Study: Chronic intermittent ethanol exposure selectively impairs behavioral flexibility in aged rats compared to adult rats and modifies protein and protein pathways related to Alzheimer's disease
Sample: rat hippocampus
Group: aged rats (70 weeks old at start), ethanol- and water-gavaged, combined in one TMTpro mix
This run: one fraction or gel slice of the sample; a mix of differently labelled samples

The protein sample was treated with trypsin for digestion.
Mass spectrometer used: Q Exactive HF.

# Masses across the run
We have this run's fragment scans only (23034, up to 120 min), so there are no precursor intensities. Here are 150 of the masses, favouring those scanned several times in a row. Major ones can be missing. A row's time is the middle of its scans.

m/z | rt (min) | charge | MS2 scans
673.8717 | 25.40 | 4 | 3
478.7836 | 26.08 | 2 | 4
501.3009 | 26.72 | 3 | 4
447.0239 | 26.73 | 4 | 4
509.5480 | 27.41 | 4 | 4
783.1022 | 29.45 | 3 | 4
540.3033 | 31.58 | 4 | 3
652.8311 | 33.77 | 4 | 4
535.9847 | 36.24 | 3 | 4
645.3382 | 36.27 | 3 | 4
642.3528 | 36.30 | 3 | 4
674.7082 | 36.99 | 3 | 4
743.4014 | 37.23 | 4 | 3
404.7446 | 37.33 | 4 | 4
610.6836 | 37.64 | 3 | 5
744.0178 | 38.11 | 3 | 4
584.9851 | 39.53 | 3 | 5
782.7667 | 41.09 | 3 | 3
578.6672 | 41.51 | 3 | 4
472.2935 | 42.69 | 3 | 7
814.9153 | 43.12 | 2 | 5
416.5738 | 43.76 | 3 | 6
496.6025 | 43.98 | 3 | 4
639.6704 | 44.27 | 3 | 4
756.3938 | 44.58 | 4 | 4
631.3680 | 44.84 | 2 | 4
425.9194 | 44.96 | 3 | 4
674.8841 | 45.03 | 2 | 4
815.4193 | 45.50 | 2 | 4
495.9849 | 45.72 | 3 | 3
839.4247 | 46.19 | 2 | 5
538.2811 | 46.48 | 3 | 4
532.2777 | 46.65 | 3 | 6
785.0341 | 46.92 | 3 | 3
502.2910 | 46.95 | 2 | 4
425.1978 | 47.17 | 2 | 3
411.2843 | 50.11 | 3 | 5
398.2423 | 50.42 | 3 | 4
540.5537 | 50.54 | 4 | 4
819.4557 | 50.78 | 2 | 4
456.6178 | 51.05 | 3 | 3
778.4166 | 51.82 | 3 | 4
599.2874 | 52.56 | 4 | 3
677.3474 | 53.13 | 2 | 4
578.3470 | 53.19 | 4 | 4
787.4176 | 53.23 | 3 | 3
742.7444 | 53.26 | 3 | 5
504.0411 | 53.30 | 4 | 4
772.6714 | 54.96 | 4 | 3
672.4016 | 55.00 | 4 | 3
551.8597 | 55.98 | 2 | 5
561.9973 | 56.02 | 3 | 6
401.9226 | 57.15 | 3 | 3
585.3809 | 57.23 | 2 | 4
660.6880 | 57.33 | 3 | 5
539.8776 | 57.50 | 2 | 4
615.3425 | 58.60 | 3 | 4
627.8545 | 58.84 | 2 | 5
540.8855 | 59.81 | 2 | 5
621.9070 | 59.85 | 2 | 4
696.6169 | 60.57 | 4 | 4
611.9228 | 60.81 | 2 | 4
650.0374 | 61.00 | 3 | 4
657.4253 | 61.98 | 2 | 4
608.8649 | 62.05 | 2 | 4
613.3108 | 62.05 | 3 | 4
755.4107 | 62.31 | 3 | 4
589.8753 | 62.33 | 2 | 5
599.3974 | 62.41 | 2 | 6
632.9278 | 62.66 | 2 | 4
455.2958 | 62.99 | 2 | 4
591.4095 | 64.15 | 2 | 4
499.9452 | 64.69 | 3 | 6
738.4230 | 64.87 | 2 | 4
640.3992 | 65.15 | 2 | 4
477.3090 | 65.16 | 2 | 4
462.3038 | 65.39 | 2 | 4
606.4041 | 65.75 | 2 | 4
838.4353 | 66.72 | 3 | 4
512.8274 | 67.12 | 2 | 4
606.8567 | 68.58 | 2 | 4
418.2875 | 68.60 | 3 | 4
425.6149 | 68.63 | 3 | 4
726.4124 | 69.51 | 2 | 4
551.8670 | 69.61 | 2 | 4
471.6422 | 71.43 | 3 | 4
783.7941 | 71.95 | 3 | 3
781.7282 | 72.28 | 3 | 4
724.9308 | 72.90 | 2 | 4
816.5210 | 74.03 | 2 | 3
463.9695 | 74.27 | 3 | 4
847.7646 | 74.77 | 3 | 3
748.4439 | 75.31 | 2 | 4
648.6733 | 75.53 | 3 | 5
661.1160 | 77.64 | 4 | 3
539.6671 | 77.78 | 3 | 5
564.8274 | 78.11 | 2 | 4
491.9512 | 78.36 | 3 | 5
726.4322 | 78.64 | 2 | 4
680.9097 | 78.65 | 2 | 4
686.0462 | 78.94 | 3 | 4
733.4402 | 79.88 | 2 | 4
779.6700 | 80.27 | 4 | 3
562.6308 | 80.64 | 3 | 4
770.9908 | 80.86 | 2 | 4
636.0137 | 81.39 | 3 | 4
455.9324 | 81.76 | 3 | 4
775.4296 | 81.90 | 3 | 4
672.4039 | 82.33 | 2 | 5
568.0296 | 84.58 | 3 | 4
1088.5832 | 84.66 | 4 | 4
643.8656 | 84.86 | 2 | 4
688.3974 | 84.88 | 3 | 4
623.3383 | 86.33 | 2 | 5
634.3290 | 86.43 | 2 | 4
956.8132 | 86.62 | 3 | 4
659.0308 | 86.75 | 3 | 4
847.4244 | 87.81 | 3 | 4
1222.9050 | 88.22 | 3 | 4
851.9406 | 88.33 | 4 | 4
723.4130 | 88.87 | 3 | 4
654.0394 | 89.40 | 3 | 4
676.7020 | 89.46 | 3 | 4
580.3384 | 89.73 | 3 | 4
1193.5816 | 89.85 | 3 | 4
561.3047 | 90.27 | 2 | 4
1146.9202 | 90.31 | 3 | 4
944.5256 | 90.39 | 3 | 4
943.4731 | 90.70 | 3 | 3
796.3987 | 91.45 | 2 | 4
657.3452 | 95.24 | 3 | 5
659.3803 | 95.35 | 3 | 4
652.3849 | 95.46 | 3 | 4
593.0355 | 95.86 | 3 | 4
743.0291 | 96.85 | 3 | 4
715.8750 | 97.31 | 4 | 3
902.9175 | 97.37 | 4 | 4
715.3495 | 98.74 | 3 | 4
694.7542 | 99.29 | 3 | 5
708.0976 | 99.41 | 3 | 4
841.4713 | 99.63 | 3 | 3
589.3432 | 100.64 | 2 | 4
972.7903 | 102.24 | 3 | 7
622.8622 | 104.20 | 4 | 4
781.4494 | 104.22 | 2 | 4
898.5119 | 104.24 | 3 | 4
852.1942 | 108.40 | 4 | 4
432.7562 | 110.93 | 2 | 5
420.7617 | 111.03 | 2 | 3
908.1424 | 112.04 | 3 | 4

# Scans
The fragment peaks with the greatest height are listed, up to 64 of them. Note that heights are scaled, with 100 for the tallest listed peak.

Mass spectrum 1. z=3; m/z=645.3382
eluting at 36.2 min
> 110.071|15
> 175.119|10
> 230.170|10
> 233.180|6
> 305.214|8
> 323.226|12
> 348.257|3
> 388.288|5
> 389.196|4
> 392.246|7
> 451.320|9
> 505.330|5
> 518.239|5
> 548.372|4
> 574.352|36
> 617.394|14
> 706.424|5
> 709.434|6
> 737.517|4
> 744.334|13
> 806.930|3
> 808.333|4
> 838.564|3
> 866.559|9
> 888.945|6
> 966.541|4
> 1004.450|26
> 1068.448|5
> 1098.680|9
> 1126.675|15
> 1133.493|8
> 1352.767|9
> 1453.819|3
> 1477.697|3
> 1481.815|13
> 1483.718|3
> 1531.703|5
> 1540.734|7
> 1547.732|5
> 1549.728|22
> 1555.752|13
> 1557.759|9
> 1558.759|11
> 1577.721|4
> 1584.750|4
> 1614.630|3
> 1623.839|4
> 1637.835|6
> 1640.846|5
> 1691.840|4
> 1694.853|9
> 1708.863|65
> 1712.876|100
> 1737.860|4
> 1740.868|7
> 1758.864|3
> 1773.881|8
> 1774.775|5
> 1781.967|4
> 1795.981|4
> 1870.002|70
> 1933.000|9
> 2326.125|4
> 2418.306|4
Marked peaks: {"y1": 175.119, "tag ion": 305.214, "y3-64": 389.196, "y4-64": 518.239, "b1": 737.517, "y6-64": 744.334, "b8^2+": 806.930, "y6": 808.333, "a2": 838.564, "b2": 866.559, "y8-64": 1004.450, "y8": 1068.448, "a4": 1098.680, "b4": 1126.675, "y9-64": 1133.493, "b6": 1352.767, "a7": 1453.819, "b7": 1481.815}
Candidate: (tmtpro)-K(tmtpro)EPYPEEMM(ox)R - medium / (tmtpro)-K(tmtpro)EPYPEEM(ox)MR - very low
The site of the modification is ambiguous.
Protein: Tight junction protein ZO-1 (Tjp1, A0A0G2K2P5)

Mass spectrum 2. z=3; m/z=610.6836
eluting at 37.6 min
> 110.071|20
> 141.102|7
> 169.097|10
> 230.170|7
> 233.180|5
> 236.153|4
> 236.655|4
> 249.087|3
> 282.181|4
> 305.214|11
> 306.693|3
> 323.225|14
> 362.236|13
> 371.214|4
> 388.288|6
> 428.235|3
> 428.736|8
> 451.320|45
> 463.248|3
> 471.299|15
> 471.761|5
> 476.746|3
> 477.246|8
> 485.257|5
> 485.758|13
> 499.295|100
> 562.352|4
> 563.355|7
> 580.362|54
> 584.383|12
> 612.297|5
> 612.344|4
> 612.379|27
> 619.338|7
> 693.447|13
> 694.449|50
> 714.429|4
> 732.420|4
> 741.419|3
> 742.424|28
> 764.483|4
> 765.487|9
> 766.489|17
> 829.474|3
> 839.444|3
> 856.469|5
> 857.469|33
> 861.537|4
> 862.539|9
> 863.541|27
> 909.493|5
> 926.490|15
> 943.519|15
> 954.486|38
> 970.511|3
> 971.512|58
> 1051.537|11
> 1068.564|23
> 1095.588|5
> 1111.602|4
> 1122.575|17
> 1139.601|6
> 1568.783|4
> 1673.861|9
Marked peaks: {"Imm-H": 110.071, "internal-PAL": 282.181, "tag ion": 305.214, "b3^2+": 306.693, "b1": 362.236, "b4^2+": 371.214, "b5^2+": 428.235, "y1": 451.320, "a2": 471.299, "b6-17^2+": 476.746, "b6^2+": 485.257, "b2": 499.295, "y2-18": 562.352, "y2": 580.362, "a3": 584.383, "b3": 612.379, "y3": 693.447, "b4": 741.419, "y4": 764.483, "y5": 861.537}
Candidate: (tmtpro)-GHLENNPALEK(tmtpro) - high
Protein: Large ribosomal subunit protein uL10 (Rplp0, P19945)

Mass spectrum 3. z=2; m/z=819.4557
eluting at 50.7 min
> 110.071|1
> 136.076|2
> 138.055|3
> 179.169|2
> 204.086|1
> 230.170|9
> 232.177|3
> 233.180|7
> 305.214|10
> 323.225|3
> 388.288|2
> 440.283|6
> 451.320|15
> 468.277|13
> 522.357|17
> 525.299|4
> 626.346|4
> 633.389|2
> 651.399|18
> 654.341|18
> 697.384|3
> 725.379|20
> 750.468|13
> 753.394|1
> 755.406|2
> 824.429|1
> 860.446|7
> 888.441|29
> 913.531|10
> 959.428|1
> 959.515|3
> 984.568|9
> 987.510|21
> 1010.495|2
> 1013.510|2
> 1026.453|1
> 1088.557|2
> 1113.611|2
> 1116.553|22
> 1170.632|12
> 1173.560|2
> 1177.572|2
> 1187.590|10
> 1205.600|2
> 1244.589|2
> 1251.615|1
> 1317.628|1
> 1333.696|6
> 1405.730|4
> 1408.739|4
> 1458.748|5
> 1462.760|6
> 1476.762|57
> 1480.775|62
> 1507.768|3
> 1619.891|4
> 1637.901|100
Marked peaks: {"Imm-Y": 136.076, "tag ion": 305.214, "a1": 440.283, "y1": 451.320, "b1": 468.277, "y2": 522.357, "b2": 525.299, "a3": 626.346, "y3-18": 633.389, "y3": 651.399, "b3": 654.341, "a4": 697.384, "b4": 725.379, "y4": 750.468, "a5": 860.446, "b5": 888.441, "y5": 913.531, "a6": 959.515, "y6": 984.568, "b6": 987.510, "a7": 1088.557, "y7": 1113.611, "b7": 1116.553, "y8": 1170.632, "b8": 1187.590, "precursor": 1637.901}
Candidate: (tmtpro)-YGEAYVEAK(tmtpro) - high
Protein: Synaptotagmin-12 (Syt12, P97610)

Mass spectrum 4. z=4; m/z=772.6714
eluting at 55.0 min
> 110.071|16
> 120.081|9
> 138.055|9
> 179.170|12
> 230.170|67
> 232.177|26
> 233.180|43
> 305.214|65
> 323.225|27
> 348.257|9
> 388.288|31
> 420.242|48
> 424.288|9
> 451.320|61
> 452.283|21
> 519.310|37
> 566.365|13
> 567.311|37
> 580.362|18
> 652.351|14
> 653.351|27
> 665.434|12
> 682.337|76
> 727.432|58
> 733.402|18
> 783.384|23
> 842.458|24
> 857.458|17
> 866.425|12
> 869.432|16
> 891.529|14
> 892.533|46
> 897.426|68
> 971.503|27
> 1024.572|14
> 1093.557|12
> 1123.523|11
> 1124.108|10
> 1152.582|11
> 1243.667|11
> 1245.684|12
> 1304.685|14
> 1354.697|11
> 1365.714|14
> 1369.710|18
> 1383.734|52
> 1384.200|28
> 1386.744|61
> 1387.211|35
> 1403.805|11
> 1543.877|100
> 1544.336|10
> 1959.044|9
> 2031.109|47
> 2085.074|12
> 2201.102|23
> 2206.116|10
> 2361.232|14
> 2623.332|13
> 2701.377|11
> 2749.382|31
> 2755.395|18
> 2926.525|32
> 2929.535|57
Marked peaks: {"Imm-F": 120.081, "tag ion": 305.214, "a1": 424.288, "y1": 451.320, "b1": 452.283, "b2": 567.311, "y2": 580.362, "b3": 682.337, "y3": 727.432, "b4": 783.384, "y4": 842.458, "a5": 869.432, "b5": 897.426, "y5": 971.503, "b7": 1123.523, "y6": 1403.805, "precursor^2+": 1544.336, "b12": 2361.232}
Candidate: (tmtpro)-FDDTNPEK(tmtpro)EK(tmtpro)EDFEK(tmtpro) - high
Protein: Bifunctional glutamate/proline--tRNA ligase (Eprs1, A0A8I6GJ92)

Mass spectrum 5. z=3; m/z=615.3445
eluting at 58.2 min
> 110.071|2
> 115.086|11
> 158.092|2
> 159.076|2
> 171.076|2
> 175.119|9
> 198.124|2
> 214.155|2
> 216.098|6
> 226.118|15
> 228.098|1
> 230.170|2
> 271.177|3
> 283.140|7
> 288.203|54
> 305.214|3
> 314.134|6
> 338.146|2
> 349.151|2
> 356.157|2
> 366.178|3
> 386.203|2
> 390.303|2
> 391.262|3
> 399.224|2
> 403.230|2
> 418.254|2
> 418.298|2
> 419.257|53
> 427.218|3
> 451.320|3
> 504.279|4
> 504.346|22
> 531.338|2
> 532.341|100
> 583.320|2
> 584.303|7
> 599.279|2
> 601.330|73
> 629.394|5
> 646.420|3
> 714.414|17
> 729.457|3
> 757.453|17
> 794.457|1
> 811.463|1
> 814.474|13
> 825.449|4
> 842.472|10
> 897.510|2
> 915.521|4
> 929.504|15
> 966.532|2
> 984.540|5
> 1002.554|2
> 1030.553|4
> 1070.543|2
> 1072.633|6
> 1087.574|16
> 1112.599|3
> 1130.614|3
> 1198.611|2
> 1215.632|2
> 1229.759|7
Marked peaks: {"y1-17": 158.092, "internal-GT": 159.076, "y1": 175.119, "internal-PQ-28": 198.124, "internal-SQ": 216.098, "internal-PQ": 226.118, "y2-17": 271.177, "internal-PQG": 283.140, "y2": 288.203, "tag ion": 305.214, "internal-PTD": 314.134, "y3-17": 386.203, "a1": 391.262, "y3": 403.230, "b1": 419.257, "internal-IPTD": 427.218, "y4": 504.279, "a2": 504.346, "b2": 532.341, "y5-18": 583.320, "y5-17": 584.303, "internal-PQGTSQ": 599.279, "y5": 601.330, "b3": 629.394, "y6": 714.414, "a4": 729.457, "b4": 757.453, "b5": 814.474, "y7-17": 825.449, "y7": 842.472, "b6-18": 897.510, "b6": 915.521, "y8": 929.504, "b7-18": 984.540, "b7": 1002.554, "y9": 1030.553, "y10-17": 1070.543, "y10": 1087.574, "b8-18": 1112.599, "b8": 1130.614, "y11-17": 1198.611, "y11": 1215.632}
Candidate: (tmtpro)-NIPQGTSQIPTDLR - high
Protein: Guanylate cyclase soluble subunit alpha-2 (Gucy1a2, Q9WVI4)

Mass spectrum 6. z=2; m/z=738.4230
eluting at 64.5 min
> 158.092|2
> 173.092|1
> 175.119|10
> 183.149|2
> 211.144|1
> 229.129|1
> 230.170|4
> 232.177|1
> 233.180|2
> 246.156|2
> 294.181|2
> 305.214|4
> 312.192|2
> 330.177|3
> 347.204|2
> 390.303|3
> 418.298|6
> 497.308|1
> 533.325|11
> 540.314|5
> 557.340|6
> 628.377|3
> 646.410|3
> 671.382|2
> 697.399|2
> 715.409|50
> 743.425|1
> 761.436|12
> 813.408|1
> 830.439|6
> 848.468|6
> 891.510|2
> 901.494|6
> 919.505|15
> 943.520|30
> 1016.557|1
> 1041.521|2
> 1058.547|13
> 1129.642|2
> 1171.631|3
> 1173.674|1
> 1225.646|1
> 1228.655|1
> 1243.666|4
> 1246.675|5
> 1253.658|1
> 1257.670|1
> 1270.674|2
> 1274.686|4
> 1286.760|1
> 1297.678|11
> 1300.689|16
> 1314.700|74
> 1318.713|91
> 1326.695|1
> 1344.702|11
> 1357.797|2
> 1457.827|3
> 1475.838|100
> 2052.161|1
Marked peaks: {"y1-17": 158.092, "y1": 175.119, "y2-17": 229.129, "y2": 246.156, "internal-PIT-18": 294.181, "tag ion": 305.214, "internal-PIT": 312.192, "y3-17": 330.177, "y3": 347.204, "a1": 390.303, "b1": 418.298, "b2": 533.325, "y5-17": 540.314, "y5": 557.340, "y6": 628.377, "b3": 646.410, "y7-18": 697.399, "y7": 715.409, "b4-18": 743.425, "b4": 761.436, "y8-17": 813.408, "y8": 830.439, "b5": 848.468, "a6": 891.510, "b6-18": 901.494, "b6": 919.505, "y9": 943.520, "b7": 1016.557, "y10-17": 1041.521, "y10": 1058.547, "b8": 1129.642, "precursor": 1475.838}
Candidate: (tmtpro)-LDIDSAPITAR - high
Protein: Pyruvate kinase PKM (Pkm, P11980)

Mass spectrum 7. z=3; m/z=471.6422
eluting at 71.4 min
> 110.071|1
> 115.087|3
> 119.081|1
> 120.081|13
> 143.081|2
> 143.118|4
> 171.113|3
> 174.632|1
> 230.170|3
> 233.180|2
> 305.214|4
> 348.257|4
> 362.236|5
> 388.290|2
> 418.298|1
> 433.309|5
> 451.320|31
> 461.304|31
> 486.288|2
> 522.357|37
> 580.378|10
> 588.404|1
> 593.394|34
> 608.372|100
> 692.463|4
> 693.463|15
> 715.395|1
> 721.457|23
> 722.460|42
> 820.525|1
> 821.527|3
Marked peaks: {"internal-AA-28": 115.087, "Imm-F": 120.081, "internal-AA": 143.081, "internal-VA-28": 143.118, "internal-VA": 171.113, "tag ion": 305.214, "b1": 362.236, "a2": 433.309, "y1": 451.320, "b2": 461.304, "y2": 522.357, "a3": 580.378, "y3": 593.394, "b3": 608.372, "y4": 692.463, "a4": 693.463, "b4": 721.457, "b5": 820.525}
Candidate: (tmtpro)-GVFIVAAK(tmtpro) - high
Protein: Acetyl-Coenzyme A acyltransferase 2 (Mitochondrial 3-oxoacyl-Coenzyme A thiolase), isoform CRA_g (Acaa2, A6KRG4)

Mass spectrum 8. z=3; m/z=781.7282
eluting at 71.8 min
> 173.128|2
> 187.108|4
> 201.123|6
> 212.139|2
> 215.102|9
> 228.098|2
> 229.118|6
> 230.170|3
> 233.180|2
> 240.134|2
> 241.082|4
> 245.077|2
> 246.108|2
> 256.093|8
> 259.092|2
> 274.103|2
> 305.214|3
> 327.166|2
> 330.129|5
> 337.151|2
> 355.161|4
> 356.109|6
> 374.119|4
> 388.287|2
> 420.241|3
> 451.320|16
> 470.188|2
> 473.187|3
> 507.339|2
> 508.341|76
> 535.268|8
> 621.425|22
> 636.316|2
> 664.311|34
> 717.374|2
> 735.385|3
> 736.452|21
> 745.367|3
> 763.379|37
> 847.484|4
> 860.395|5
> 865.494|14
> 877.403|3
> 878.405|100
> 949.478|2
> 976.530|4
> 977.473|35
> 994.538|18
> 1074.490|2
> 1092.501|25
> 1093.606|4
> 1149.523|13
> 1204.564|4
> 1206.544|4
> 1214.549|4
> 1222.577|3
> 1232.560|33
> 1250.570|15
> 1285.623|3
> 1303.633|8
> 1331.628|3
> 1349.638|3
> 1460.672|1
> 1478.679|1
Marked peaks: {"internal-TV-28": 173.128, "internal-VD-28": 187.108, "internal-TV": 201.123, "internal-VD": 215.102, "internal-EV": 229.118, "internal-EE-18": 241.082, "internal-DE": 245.077, "internal-DGT-18": 256.093, "internal-EE": 259.092, "internal-DGT": 274.103, "tag ion": 305.214, "internal-DVD": 330.129, "internal-EED-18": 356.109, "internal-EED": 374.119, "b1": 420.241, "y1": 451.320, "internal-VEED": 473.187, "y2": 508.341, "b2": 535.268, "y3": 621.425, "a3": 636.316, "b3": 664.311, "a4": 735.385, "y4": 736.452, "b4-18": 745.367, "b4": 763.379, "y5-18": 847.484, "b5-18": 860.395, "y5": 865.494, "b5": 878.405, "a6": 949.478, "y6-18": 976.530, "b6": 977.473, "y6": 994.538, "b7-18": 1074.490, "b7": 1092.501, "y7": 1093.606, "b8": 1149.523, "a9": 1222.577, "b9-18": 1232.560, "b9": 1250.570, "b10-18": 1331.628, "b10": 1349.638, "b11-18": 1460.672, "b11": 1478.679}
Candidate: (tmtpro)-DDEVDVDGTVEEDLGK(tmtpro) - high
Protein: Endoplasmin (Hsp90b1, Q66HD0)

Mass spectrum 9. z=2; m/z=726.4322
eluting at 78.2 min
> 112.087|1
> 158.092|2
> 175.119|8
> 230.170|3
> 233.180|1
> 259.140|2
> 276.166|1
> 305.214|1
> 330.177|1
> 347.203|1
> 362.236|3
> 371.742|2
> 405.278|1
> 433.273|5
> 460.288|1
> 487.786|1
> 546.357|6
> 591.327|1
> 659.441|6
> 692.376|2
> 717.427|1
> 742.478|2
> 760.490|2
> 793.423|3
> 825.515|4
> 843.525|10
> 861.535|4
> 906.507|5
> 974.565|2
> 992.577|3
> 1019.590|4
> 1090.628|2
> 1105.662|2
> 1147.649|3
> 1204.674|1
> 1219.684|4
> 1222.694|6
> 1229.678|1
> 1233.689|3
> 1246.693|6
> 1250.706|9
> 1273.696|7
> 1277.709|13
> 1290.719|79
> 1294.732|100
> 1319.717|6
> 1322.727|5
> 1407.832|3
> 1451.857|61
Marked peaks: {"Imm-R-17": 112.087, "y1-17": 158.092, "y1": 175.119, "y2-17": 259.140, "y2": 276.166, "tag ion": 305.214, "y3-17": 330.177, "y3": 347.203, "b1": 362.236, "a2": 405.278, "b2": 433.273, "y4": 460.288, "b3": 546.357, "y5": 591.327, "b4": 659.441, "y6": 692.376, "precursor-18^2+": 717.427, "b5-18": 742.478, "b5": 760.490, "y7": 793.423, "b6-18": 843.525, "b6": 861.535, "y8": 906.507, "b7-18": 974.565, "b7": 992.577, "y9": 1019.590, "y10": 1090.628, "b8": 1105.662, "precursor": 1451.857}
Candidate: (tmtpro)-GAILTTMLATR - high
Protein: Calcium/calmodulin-dependent protein kinase type II subunit alpha (Camk2a, P11275) (or a close relative)

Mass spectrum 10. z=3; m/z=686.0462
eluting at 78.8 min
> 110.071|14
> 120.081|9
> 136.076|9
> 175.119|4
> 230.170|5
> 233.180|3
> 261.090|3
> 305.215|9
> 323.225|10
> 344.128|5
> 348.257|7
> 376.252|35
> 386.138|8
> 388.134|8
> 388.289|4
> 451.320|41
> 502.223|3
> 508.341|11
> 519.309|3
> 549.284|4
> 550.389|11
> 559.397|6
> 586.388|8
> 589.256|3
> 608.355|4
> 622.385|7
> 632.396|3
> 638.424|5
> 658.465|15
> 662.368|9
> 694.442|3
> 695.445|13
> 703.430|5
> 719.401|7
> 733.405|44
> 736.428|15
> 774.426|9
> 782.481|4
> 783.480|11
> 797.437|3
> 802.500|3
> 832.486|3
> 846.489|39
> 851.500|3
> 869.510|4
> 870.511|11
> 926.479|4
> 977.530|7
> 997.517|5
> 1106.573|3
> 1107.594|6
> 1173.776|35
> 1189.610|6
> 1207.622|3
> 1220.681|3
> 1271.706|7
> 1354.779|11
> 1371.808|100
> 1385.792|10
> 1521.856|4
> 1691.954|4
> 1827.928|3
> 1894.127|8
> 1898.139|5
Marked peaks: {"tag ion": 305.215, "y1": 451.320, "y2": 508.341, "b2": 549.284, "y3": 622.385, "b3": 662.368, "y4-17": 719.401, "b4": 733.405, "y4": 736.428, "y5-17": 832.486, "b5": 846.489, "b6": 977.530, "b7": 1106.573, "b8-18": 1189.610, "b8": 1207.622}
Candidate: (tmtpro)-DEIAIMETINNGK(tmtpro) - high
Protein: 4-trimethylaminobutyraldehyde dehydrogenase (Aldh9a1, Q9JLJ3)

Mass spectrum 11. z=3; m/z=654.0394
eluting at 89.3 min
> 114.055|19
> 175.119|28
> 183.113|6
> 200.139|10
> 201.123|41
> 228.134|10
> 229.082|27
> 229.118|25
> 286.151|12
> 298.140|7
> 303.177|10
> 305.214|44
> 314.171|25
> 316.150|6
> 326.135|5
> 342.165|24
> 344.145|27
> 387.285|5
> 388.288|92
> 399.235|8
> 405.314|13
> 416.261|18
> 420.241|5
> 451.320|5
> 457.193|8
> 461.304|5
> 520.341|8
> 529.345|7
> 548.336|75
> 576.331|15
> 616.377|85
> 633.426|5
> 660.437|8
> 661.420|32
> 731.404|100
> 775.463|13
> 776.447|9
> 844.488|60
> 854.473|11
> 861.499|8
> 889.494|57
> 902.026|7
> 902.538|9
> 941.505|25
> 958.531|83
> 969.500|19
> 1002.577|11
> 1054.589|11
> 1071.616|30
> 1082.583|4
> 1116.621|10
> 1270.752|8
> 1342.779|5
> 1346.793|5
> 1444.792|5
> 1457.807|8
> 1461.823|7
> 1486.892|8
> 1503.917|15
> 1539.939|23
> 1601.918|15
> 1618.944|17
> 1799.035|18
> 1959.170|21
Marked peaks: {"b1": 114.055, "y1": 175.119, "internal-SI-18": 183.113, "internal-LN-28": 200.139, "internal-SI": 201.123, "internal-LN": 228.134, "b2": 229.082, "internal-DI": 229.118, "y2-17": 286.151, "internal-IDS-18": 298.140, "y2": 303.177, "tag ion": 305.214, "a3": 314.171, "internal-IDS": 316.150, "b3": 342.165, "internal-DID": 344.145, "y3-17": 399.235, "y3": 416.261, "b4": 457.193, "internal-DK(tmtpro)-28": 520.341, "y4": 529.345, "internal-DK(tmtpro)": 548.336, "y5": 616.377, "internal-K(tmtpro)LN": 660.437, "internal-IDK(tmtpro)": 661.420, "y6": 731.404, "internal-DK(tmtpro)LN": 775.463, "internal-DIDK(tmtpro)": 776.447, "y7": 844.488, "a5": 861.499, "b5": 889.494, "y8-17": 941.505, "y8": 958.531, "b6": 1002.577, "y9-17": 1054.589, "y9": 1071.616, "b7": 1116.621, "y10-17": 1486.892, "y10": 1503.917, "y11-17": 1601.918, "y11": 1618.944}
Candidate: (ac)-ADIDK(tmtpro)LNIDSIIQR - high
Protein: Serine/threonine-protein phosphatase PP1-gamma catalytic subunit (Ppp1cc, P63088)

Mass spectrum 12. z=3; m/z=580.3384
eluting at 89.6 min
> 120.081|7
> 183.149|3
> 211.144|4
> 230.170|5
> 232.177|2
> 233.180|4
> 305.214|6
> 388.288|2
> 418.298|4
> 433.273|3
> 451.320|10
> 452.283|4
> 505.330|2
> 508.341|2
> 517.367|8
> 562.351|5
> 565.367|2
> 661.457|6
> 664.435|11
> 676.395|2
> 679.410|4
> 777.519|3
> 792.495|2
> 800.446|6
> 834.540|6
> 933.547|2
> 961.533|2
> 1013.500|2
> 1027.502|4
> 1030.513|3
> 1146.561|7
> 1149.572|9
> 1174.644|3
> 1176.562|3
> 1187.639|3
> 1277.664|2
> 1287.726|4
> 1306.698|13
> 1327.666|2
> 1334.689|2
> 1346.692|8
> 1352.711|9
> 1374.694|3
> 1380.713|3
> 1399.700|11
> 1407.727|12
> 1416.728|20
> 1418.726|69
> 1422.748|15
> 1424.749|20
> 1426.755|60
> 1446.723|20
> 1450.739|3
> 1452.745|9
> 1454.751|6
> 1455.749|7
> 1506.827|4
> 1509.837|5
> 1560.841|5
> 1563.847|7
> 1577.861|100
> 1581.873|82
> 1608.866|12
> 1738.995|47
Marked peaks: {"Imm-F": 120.081, "tag ion": 305.214, "y1": 451.320, "b1": 452.283, "b2": 565.367, "b3": 679.410, "b4": 792.495, "y4": 800.446, "y7": 1174.644, "b7": 1187.639, "y8": 1287.726, "precursor": 1738.995}
Candidate: (tmtpro)-FINLFPETK(tmtpro) and a sodium ion in place of a proton (+21.982 Da), position not fixed by the fragments - low
Protein: AP-2 complex subunit alpha (Ap2a1, A0A8I6A4J2), if the peptide is right

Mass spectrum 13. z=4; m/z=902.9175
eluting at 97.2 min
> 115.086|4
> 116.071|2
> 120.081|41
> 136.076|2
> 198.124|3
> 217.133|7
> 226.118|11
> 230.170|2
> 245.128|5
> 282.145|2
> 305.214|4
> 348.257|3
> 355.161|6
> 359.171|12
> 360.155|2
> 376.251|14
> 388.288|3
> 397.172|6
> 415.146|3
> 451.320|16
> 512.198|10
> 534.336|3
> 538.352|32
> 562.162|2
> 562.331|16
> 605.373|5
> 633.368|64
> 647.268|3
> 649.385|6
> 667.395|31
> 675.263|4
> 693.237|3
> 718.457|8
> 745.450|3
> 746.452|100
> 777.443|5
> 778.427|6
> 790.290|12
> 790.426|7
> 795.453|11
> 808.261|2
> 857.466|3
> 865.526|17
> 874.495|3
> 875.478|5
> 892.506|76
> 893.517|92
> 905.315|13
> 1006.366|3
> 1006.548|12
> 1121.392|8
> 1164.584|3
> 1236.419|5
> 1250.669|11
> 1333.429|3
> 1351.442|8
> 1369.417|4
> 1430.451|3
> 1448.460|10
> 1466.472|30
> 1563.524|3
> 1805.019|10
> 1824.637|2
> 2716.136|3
Marked peaks: {"Imm-F": 120.081, "Imm-Y": 136.076, "internal-PQ-28": 198.124, "internal-FP-28": 217.133, "internal-PQ": 226.118, "internal-FP": 245.128, "internal-PPS": 282.145, "tag ion": 305.214, "a1": 348.257, "internal-PQE": 355.161, "internal-PFN": 359.171, "internal-DPF": 360.155, "b1": 376.251, "internal-PPSD": 397.172, "internal-PSDD": 415.146, "y1": 451.320, "internal-PPSDD": 512.198, "a2": 534.336, "y2": 538.352, "b2": 562.331, "a3": 605.373, "b3": 633.368, "y3-18": 649.385, "y3": 667.395, "internal-PPSDDY": 675.263, "internal-PSDDYD": 693.237, "a4": 718.457, "b4": 746.452, "y4-18": 777.443, "y4-17": 778.427, "y4": 795.453, "a5": 865.526, "y5-18": 874.495, "y5-17": 875.478, "y5": 892.506, "b5": 893.517, "y6": 1006.548, "y8": 1250.669, "y21": 2716.136}
Candidate: (tmtpro)-AWALFPPSDDYDDTDDDDPFNPQESK(tmtpro) - fairly high
Protein: Protein tweety homolog 1 (Ttyh1, P0C5X8)

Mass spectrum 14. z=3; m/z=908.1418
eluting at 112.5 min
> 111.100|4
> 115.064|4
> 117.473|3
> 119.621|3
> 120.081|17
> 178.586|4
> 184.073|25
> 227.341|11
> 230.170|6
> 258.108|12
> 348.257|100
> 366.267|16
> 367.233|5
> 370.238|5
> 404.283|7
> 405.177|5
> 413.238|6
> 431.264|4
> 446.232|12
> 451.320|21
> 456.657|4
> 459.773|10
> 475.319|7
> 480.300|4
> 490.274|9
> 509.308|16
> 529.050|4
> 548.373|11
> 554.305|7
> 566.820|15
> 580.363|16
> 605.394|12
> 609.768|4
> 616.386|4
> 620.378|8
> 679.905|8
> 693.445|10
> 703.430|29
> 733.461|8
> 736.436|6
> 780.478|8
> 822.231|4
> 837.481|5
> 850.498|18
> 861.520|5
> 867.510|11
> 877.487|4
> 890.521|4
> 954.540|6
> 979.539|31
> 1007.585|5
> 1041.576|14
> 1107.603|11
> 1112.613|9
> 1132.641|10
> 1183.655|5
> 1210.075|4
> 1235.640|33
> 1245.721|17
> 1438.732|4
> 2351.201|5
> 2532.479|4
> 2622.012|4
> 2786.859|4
Marked peaks: {"Imm-F": 120.081, "b1": 404.283, "internal-FEQ": 405.177, "y1": 451.320, "b2": 475.319, "y2": 580.363, "y3": 693.445, "b4": 703.430, "y4": 780.478, "b5": 850.498, "y5": 867.510, "y6": 954.540, "b6": 979.539, "y7": 1041.576, "b7": 1107.603, "y8": 1112.613, "y9": 1183.655, "b10": 1438.732}
Candidate: (tmtpro)-VALDFEQEMATAASSSSLEK(tmtpro) - high
Protein: Actin, cytoplasmic 2 (Actg1, P63259) (or a close relative)

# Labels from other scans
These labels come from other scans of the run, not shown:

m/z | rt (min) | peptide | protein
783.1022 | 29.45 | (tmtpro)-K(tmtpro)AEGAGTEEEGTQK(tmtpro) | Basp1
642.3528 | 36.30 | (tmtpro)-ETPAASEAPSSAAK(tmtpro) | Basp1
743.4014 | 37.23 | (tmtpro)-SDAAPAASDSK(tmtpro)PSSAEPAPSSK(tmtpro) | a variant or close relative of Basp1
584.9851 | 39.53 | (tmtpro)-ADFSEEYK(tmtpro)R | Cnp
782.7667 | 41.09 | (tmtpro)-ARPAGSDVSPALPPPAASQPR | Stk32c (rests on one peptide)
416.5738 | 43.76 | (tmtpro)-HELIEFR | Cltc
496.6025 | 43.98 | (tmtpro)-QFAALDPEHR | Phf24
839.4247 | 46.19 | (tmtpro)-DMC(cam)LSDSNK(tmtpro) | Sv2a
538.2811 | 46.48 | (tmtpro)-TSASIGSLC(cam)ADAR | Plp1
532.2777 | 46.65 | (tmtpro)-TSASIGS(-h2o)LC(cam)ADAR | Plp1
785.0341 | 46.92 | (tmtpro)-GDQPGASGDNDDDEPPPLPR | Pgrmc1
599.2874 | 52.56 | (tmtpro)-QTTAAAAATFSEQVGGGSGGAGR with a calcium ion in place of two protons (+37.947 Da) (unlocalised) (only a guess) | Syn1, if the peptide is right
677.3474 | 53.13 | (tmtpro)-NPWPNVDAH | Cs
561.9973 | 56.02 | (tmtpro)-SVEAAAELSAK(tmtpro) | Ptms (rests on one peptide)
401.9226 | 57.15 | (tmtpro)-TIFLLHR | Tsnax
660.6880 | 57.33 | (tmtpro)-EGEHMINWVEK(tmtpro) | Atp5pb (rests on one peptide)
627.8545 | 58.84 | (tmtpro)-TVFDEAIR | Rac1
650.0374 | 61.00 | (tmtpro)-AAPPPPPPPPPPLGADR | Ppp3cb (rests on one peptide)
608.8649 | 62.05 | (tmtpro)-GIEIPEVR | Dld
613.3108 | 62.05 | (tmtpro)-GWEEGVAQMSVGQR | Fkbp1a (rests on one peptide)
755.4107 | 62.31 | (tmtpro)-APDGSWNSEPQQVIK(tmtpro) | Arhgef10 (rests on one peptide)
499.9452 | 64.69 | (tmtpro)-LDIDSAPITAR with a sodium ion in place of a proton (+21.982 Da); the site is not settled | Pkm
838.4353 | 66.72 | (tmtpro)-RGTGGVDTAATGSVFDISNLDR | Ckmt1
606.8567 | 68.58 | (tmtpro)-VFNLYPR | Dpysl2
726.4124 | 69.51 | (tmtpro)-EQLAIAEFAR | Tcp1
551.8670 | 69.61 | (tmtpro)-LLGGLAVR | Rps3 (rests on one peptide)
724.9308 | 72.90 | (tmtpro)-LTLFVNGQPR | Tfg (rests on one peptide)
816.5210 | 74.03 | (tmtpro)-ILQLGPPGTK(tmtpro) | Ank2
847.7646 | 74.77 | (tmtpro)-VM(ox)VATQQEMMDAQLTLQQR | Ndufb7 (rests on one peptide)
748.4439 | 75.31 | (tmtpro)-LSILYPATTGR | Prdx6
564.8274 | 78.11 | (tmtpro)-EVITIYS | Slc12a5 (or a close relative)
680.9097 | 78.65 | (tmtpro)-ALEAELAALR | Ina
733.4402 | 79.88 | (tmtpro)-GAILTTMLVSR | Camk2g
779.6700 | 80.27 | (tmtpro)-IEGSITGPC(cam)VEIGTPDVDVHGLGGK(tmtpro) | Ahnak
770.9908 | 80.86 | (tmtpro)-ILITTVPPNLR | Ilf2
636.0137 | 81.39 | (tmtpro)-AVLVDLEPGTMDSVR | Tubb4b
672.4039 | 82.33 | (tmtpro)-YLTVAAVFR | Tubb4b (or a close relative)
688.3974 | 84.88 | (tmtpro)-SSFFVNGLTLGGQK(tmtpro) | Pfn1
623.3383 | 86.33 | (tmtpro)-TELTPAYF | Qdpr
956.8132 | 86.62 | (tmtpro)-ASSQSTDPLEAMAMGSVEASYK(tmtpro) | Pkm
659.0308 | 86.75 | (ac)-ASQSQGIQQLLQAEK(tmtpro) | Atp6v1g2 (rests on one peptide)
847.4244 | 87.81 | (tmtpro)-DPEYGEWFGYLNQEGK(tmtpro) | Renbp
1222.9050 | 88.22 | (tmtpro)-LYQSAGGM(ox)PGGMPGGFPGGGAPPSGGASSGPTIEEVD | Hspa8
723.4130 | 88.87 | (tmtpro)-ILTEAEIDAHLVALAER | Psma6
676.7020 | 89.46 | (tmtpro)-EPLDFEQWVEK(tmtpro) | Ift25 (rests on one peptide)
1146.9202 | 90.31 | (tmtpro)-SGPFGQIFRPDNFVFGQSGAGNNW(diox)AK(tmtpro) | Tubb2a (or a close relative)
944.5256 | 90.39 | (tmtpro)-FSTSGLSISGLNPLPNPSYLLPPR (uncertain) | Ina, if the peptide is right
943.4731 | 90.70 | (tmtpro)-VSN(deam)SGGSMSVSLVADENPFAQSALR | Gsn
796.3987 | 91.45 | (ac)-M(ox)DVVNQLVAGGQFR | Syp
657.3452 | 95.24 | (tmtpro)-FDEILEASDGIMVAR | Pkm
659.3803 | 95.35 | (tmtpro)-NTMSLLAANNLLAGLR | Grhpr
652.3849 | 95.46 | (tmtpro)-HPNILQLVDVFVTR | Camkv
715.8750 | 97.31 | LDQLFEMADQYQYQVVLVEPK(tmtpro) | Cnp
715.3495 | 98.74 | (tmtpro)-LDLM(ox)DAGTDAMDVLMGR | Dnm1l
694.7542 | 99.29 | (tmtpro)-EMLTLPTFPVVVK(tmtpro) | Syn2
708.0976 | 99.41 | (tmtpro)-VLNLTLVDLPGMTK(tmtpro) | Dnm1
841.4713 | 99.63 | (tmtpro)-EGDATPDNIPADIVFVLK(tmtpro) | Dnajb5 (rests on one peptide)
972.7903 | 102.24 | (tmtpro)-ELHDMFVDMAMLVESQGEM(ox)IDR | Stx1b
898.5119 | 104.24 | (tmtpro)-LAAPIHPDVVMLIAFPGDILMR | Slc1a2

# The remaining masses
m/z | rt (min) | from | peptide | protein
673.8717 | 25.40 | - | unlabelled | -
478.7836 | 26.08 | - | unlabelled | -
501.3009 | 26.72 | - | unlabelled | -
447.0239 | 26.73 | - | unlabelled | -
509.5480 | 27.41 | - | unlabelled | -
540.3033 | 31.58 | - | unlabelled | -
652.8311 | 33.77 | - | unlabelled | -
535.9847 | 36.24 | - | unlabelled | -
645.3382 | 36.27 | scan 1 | (tmtpro)-K(tmtpro)EPYPEEMM(ox)R (site uncertain) | Tjp1
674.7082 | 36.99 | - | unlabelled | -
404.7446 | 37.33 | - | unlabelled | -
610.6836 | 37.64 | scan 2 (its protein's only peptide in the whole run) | (tmtpro)-GHLENNPALEK(tmtpro) | Rplp0 (rests on one peptide)
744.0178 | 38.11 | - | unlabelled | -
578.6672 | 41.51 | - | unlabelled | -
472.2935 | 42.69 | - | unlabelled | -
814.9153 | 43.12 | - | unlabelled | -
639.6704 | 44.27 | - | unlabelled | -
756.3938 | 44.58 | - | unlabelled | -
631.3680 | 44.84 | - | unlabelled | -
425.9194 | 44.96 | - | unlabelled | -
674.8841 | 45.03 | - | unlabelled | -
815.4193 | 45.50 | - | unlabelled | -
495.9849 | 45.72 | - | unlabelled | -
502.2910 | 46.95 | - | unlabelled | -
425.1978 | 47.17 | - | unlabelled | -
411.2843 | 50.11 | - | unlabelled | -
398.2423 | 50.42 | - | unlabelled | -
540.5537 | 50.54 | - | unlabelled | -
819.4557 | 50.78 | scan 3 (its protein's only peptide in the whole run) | (tmtpro)-YGEAYVEAK(tmtpro) | Syt12 (rests on one peptide)
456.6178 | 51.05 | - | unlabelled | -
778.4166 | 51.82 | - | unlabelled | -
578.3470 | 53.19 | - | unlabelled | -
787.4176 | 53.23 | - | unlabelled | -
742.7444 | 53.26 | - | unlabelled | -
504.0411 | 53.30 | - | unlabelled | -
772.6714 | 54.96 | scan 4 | (tmtpro)-FDDTNPEK(tmtpro)EK(tmtpro)EDFEK(tmtpro) | Eprs1
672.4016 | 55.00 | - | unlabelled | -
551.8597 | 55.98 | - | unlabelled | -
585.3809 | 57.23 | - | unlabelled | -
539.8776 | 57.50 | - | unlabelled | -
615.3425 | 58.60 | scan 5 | (tmtpro)-NIPQGTSQIPTDLR | Gucy1a2
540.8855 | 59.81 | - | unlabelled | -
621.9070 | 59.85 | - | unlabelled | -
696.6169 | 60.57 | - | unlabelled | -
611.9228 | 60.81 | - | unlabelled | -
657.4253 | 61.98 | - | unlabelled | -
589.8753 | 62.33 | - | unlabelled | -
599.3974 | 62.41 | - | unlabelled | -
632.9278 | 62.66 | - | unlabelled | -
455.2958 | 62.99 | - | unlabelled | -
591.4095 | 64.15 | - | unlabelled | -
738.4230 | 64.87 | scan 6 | (tmtpro)-LDIDSAPITAR | Pkm
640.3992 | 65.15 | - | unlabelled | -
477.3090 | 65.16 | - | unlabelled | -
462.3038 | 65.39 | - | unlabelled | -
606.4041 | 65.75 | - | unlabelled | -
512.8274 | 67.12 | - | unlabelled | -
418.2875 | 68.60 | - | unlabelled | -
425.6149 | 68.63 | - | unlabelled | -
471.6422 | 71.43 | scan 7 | (tmtpro)-GVFIVAAK(tmtpro) | Acaa2
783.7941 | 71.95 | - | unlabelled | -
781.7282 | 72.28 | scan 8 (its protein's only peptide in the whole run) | (tmtpro)-DDEVDVDGTVEEDLGK(tmtpro) | Hsp90b1 (rests on one peptide)
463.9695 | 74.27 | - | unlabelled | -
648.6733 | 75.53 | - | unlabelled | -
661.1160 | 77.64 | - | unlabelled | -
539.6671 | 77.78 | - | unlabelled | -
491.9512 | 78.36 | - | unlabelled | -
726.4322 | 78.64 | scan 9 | (tmtpro)-GAILTTMLATR | Camk2a (or a close relative)
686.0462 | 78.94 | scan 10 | (tmtpro)-DEIAIMETINNGK(tmtpro) | Aldh9a1
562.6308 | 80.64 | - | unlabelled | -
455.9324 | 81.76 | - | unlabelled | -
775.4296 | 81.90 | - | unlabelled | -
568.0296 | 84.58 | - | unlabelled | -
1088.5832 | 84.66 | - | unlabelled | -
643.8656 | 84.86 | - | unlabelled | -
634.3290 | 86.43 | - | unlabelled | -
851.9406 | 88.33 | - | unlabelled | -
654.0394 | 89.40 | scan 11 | (ac)-ADIDK(tmtpro)LNIDSIIQR | Ppp1cc
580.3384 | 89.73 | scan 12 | (tmtpro)-FINLFPETK(tmtpro) with a sodium ion in place of a proton (+21.982 Da); the site is not settled (only a guess) | Ap2a1, if the peptide is right
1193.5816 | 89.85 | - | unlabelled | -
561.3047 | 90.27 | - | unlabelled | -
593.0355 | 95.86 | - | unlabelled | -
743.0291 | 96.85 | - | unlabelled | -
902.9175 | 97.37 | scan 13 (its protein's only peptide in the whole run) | (tmtpro)-AWALFPPSDDYDDTDDDDPFNPQESK(tmtpro) | Ttyh1 (rests on one peptide)
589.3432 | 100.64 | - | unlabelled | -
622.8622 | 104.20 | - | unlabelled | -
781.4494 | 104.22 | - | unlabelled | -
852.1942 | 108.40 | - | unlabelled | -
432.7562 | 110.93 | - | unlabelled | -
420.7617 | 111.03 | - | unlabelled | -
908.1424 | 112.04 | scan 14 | (tmtpro)-VALDFEQEMATAASSSSLEK(tmtpro) | Actg1 (or a close relative)

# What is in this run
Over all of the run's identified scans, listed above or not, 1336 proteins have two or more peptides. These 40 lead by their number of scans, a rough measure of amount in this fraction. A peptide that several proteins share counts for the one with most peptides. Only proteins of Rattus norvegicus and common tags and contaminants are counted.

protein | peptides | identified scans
Sodium/potassium-transporting ATPase subunit alpha-3 (Atp1a3, P06687) | 24 | 77
Tubulin beta-2A chain (Tubb2a, P85108) (or a close relative) | 23 | 73
Pyruvate kinase PKM (Pkm, P11980) | 20 | 71
Spectrin alpha chain, non-erythrocytic 1 (Sptan1, P16086) | 36 | 62
ATP synthase F(1) complex subunit alpha, mitochondrial (Atp5f1a, P15999) | 11 | 57
Myelin proteolipid protein (Plp1, P60203) | 9 | 51
Tubulin alpha-1A chain (Tuba1a, P68370) (or a close relative) | 18 | 47
Microtubule-associated protein 2 (Map2, P15146) | 21 | 41
Excitatory amino acid transporter 2 (Slc1a2, P31596) | 12 | 41
Synapsin-1 (Syn1, P09951) | 12 | 40
Clathrin heavy chain 1 (Cltc, P11442) | 28 | 38
Glyceraldehyde-3-phosphate dehydrogenase (Gapdh, P04797) | 9 | 37
Actin, cytoplasmic 2 (Actg1, P63259) (or a close relative) | 16 | 34
14-3-3 protein zeta/delta (Ywhaz, P63102) | 7 | 33
Tubulin beta-4B chain (Tubb4b, Q6P9T8) | 6 | 31
Microtubule-associated protein 1A (Map1a, P34926) | 18 | 30
Calcium/calmodulin-dependent protein kinase type II subunit alpha (Camk2a, P11275) | 12 | 30
Microtubule-associated protein 1B (Map1b, P15205) | 17 | 29
Alpha-enolase (Eno1, P04764) | 12 | 29
Heat shock cognate 71 kDa protein (Hspa8, P63018) | 11 | 27
Plectin (Plec, P30427) | 19 | 25
Neurochondrin (Ncdn, O35095) | 16 | 25
Cytoplasmic dynein 1 heavy chain 1 (Dync1h1, P38650) | 17 | 24
Alpha-internexin (Ina, P23565) | 11 | 24
V-type proton ATPase 116 kDa subunit a 1 (Atp6v0a1, P25286) | 11 | 24
Glutamate dehydrogenase 1, mitochondrial (Glud1, P10860) | 13 | 23
V-type proton ATPase catalytic subunit A (Atp6v1a, A0A1W2Q641) | 13 | 23
Dihydropyrimidinase-related protein 2 (Dpysl2, P47942) | 12 | 22
Malate dehydrogenase, mitochondrial (Mdh2, P04636) | 10 | 22
ATP synthase F(1) complex catalytic subunit beta, mitochondrial (Atp5f1b, P10719) | 10 | 22
2',3'-cyclic-nucleotide 3'-phosphodiesterase (Cnp, P13233) | 9 | 22
Phosphoglycerate kinase 1 (Pgk1, P16617) | 7 | 22
Creatine kinase B-type (Ckb, P07335) | 5 | 22
Fructose-bisphosphate aldolase A (Aldoa, P05065) | 16 | 21
Dynamin-1 (Dnm1, P21575) | 15 | 21
Spectrin beta chain (Sptbn1, A6JQC5) | 19 | 20
Syntaxin-1B (Stx1b, P61265) | 4 | 20
Aconitate hydratase, mitochondrial (Aco2, Q9ER34) | 14 | 19
Microtubule-actin cross-linking factor 1 (Macf1, D3ZHV2) | 14 | 19
14-3-3 protein epsilon (Ywhae, P62260) | 12 | 19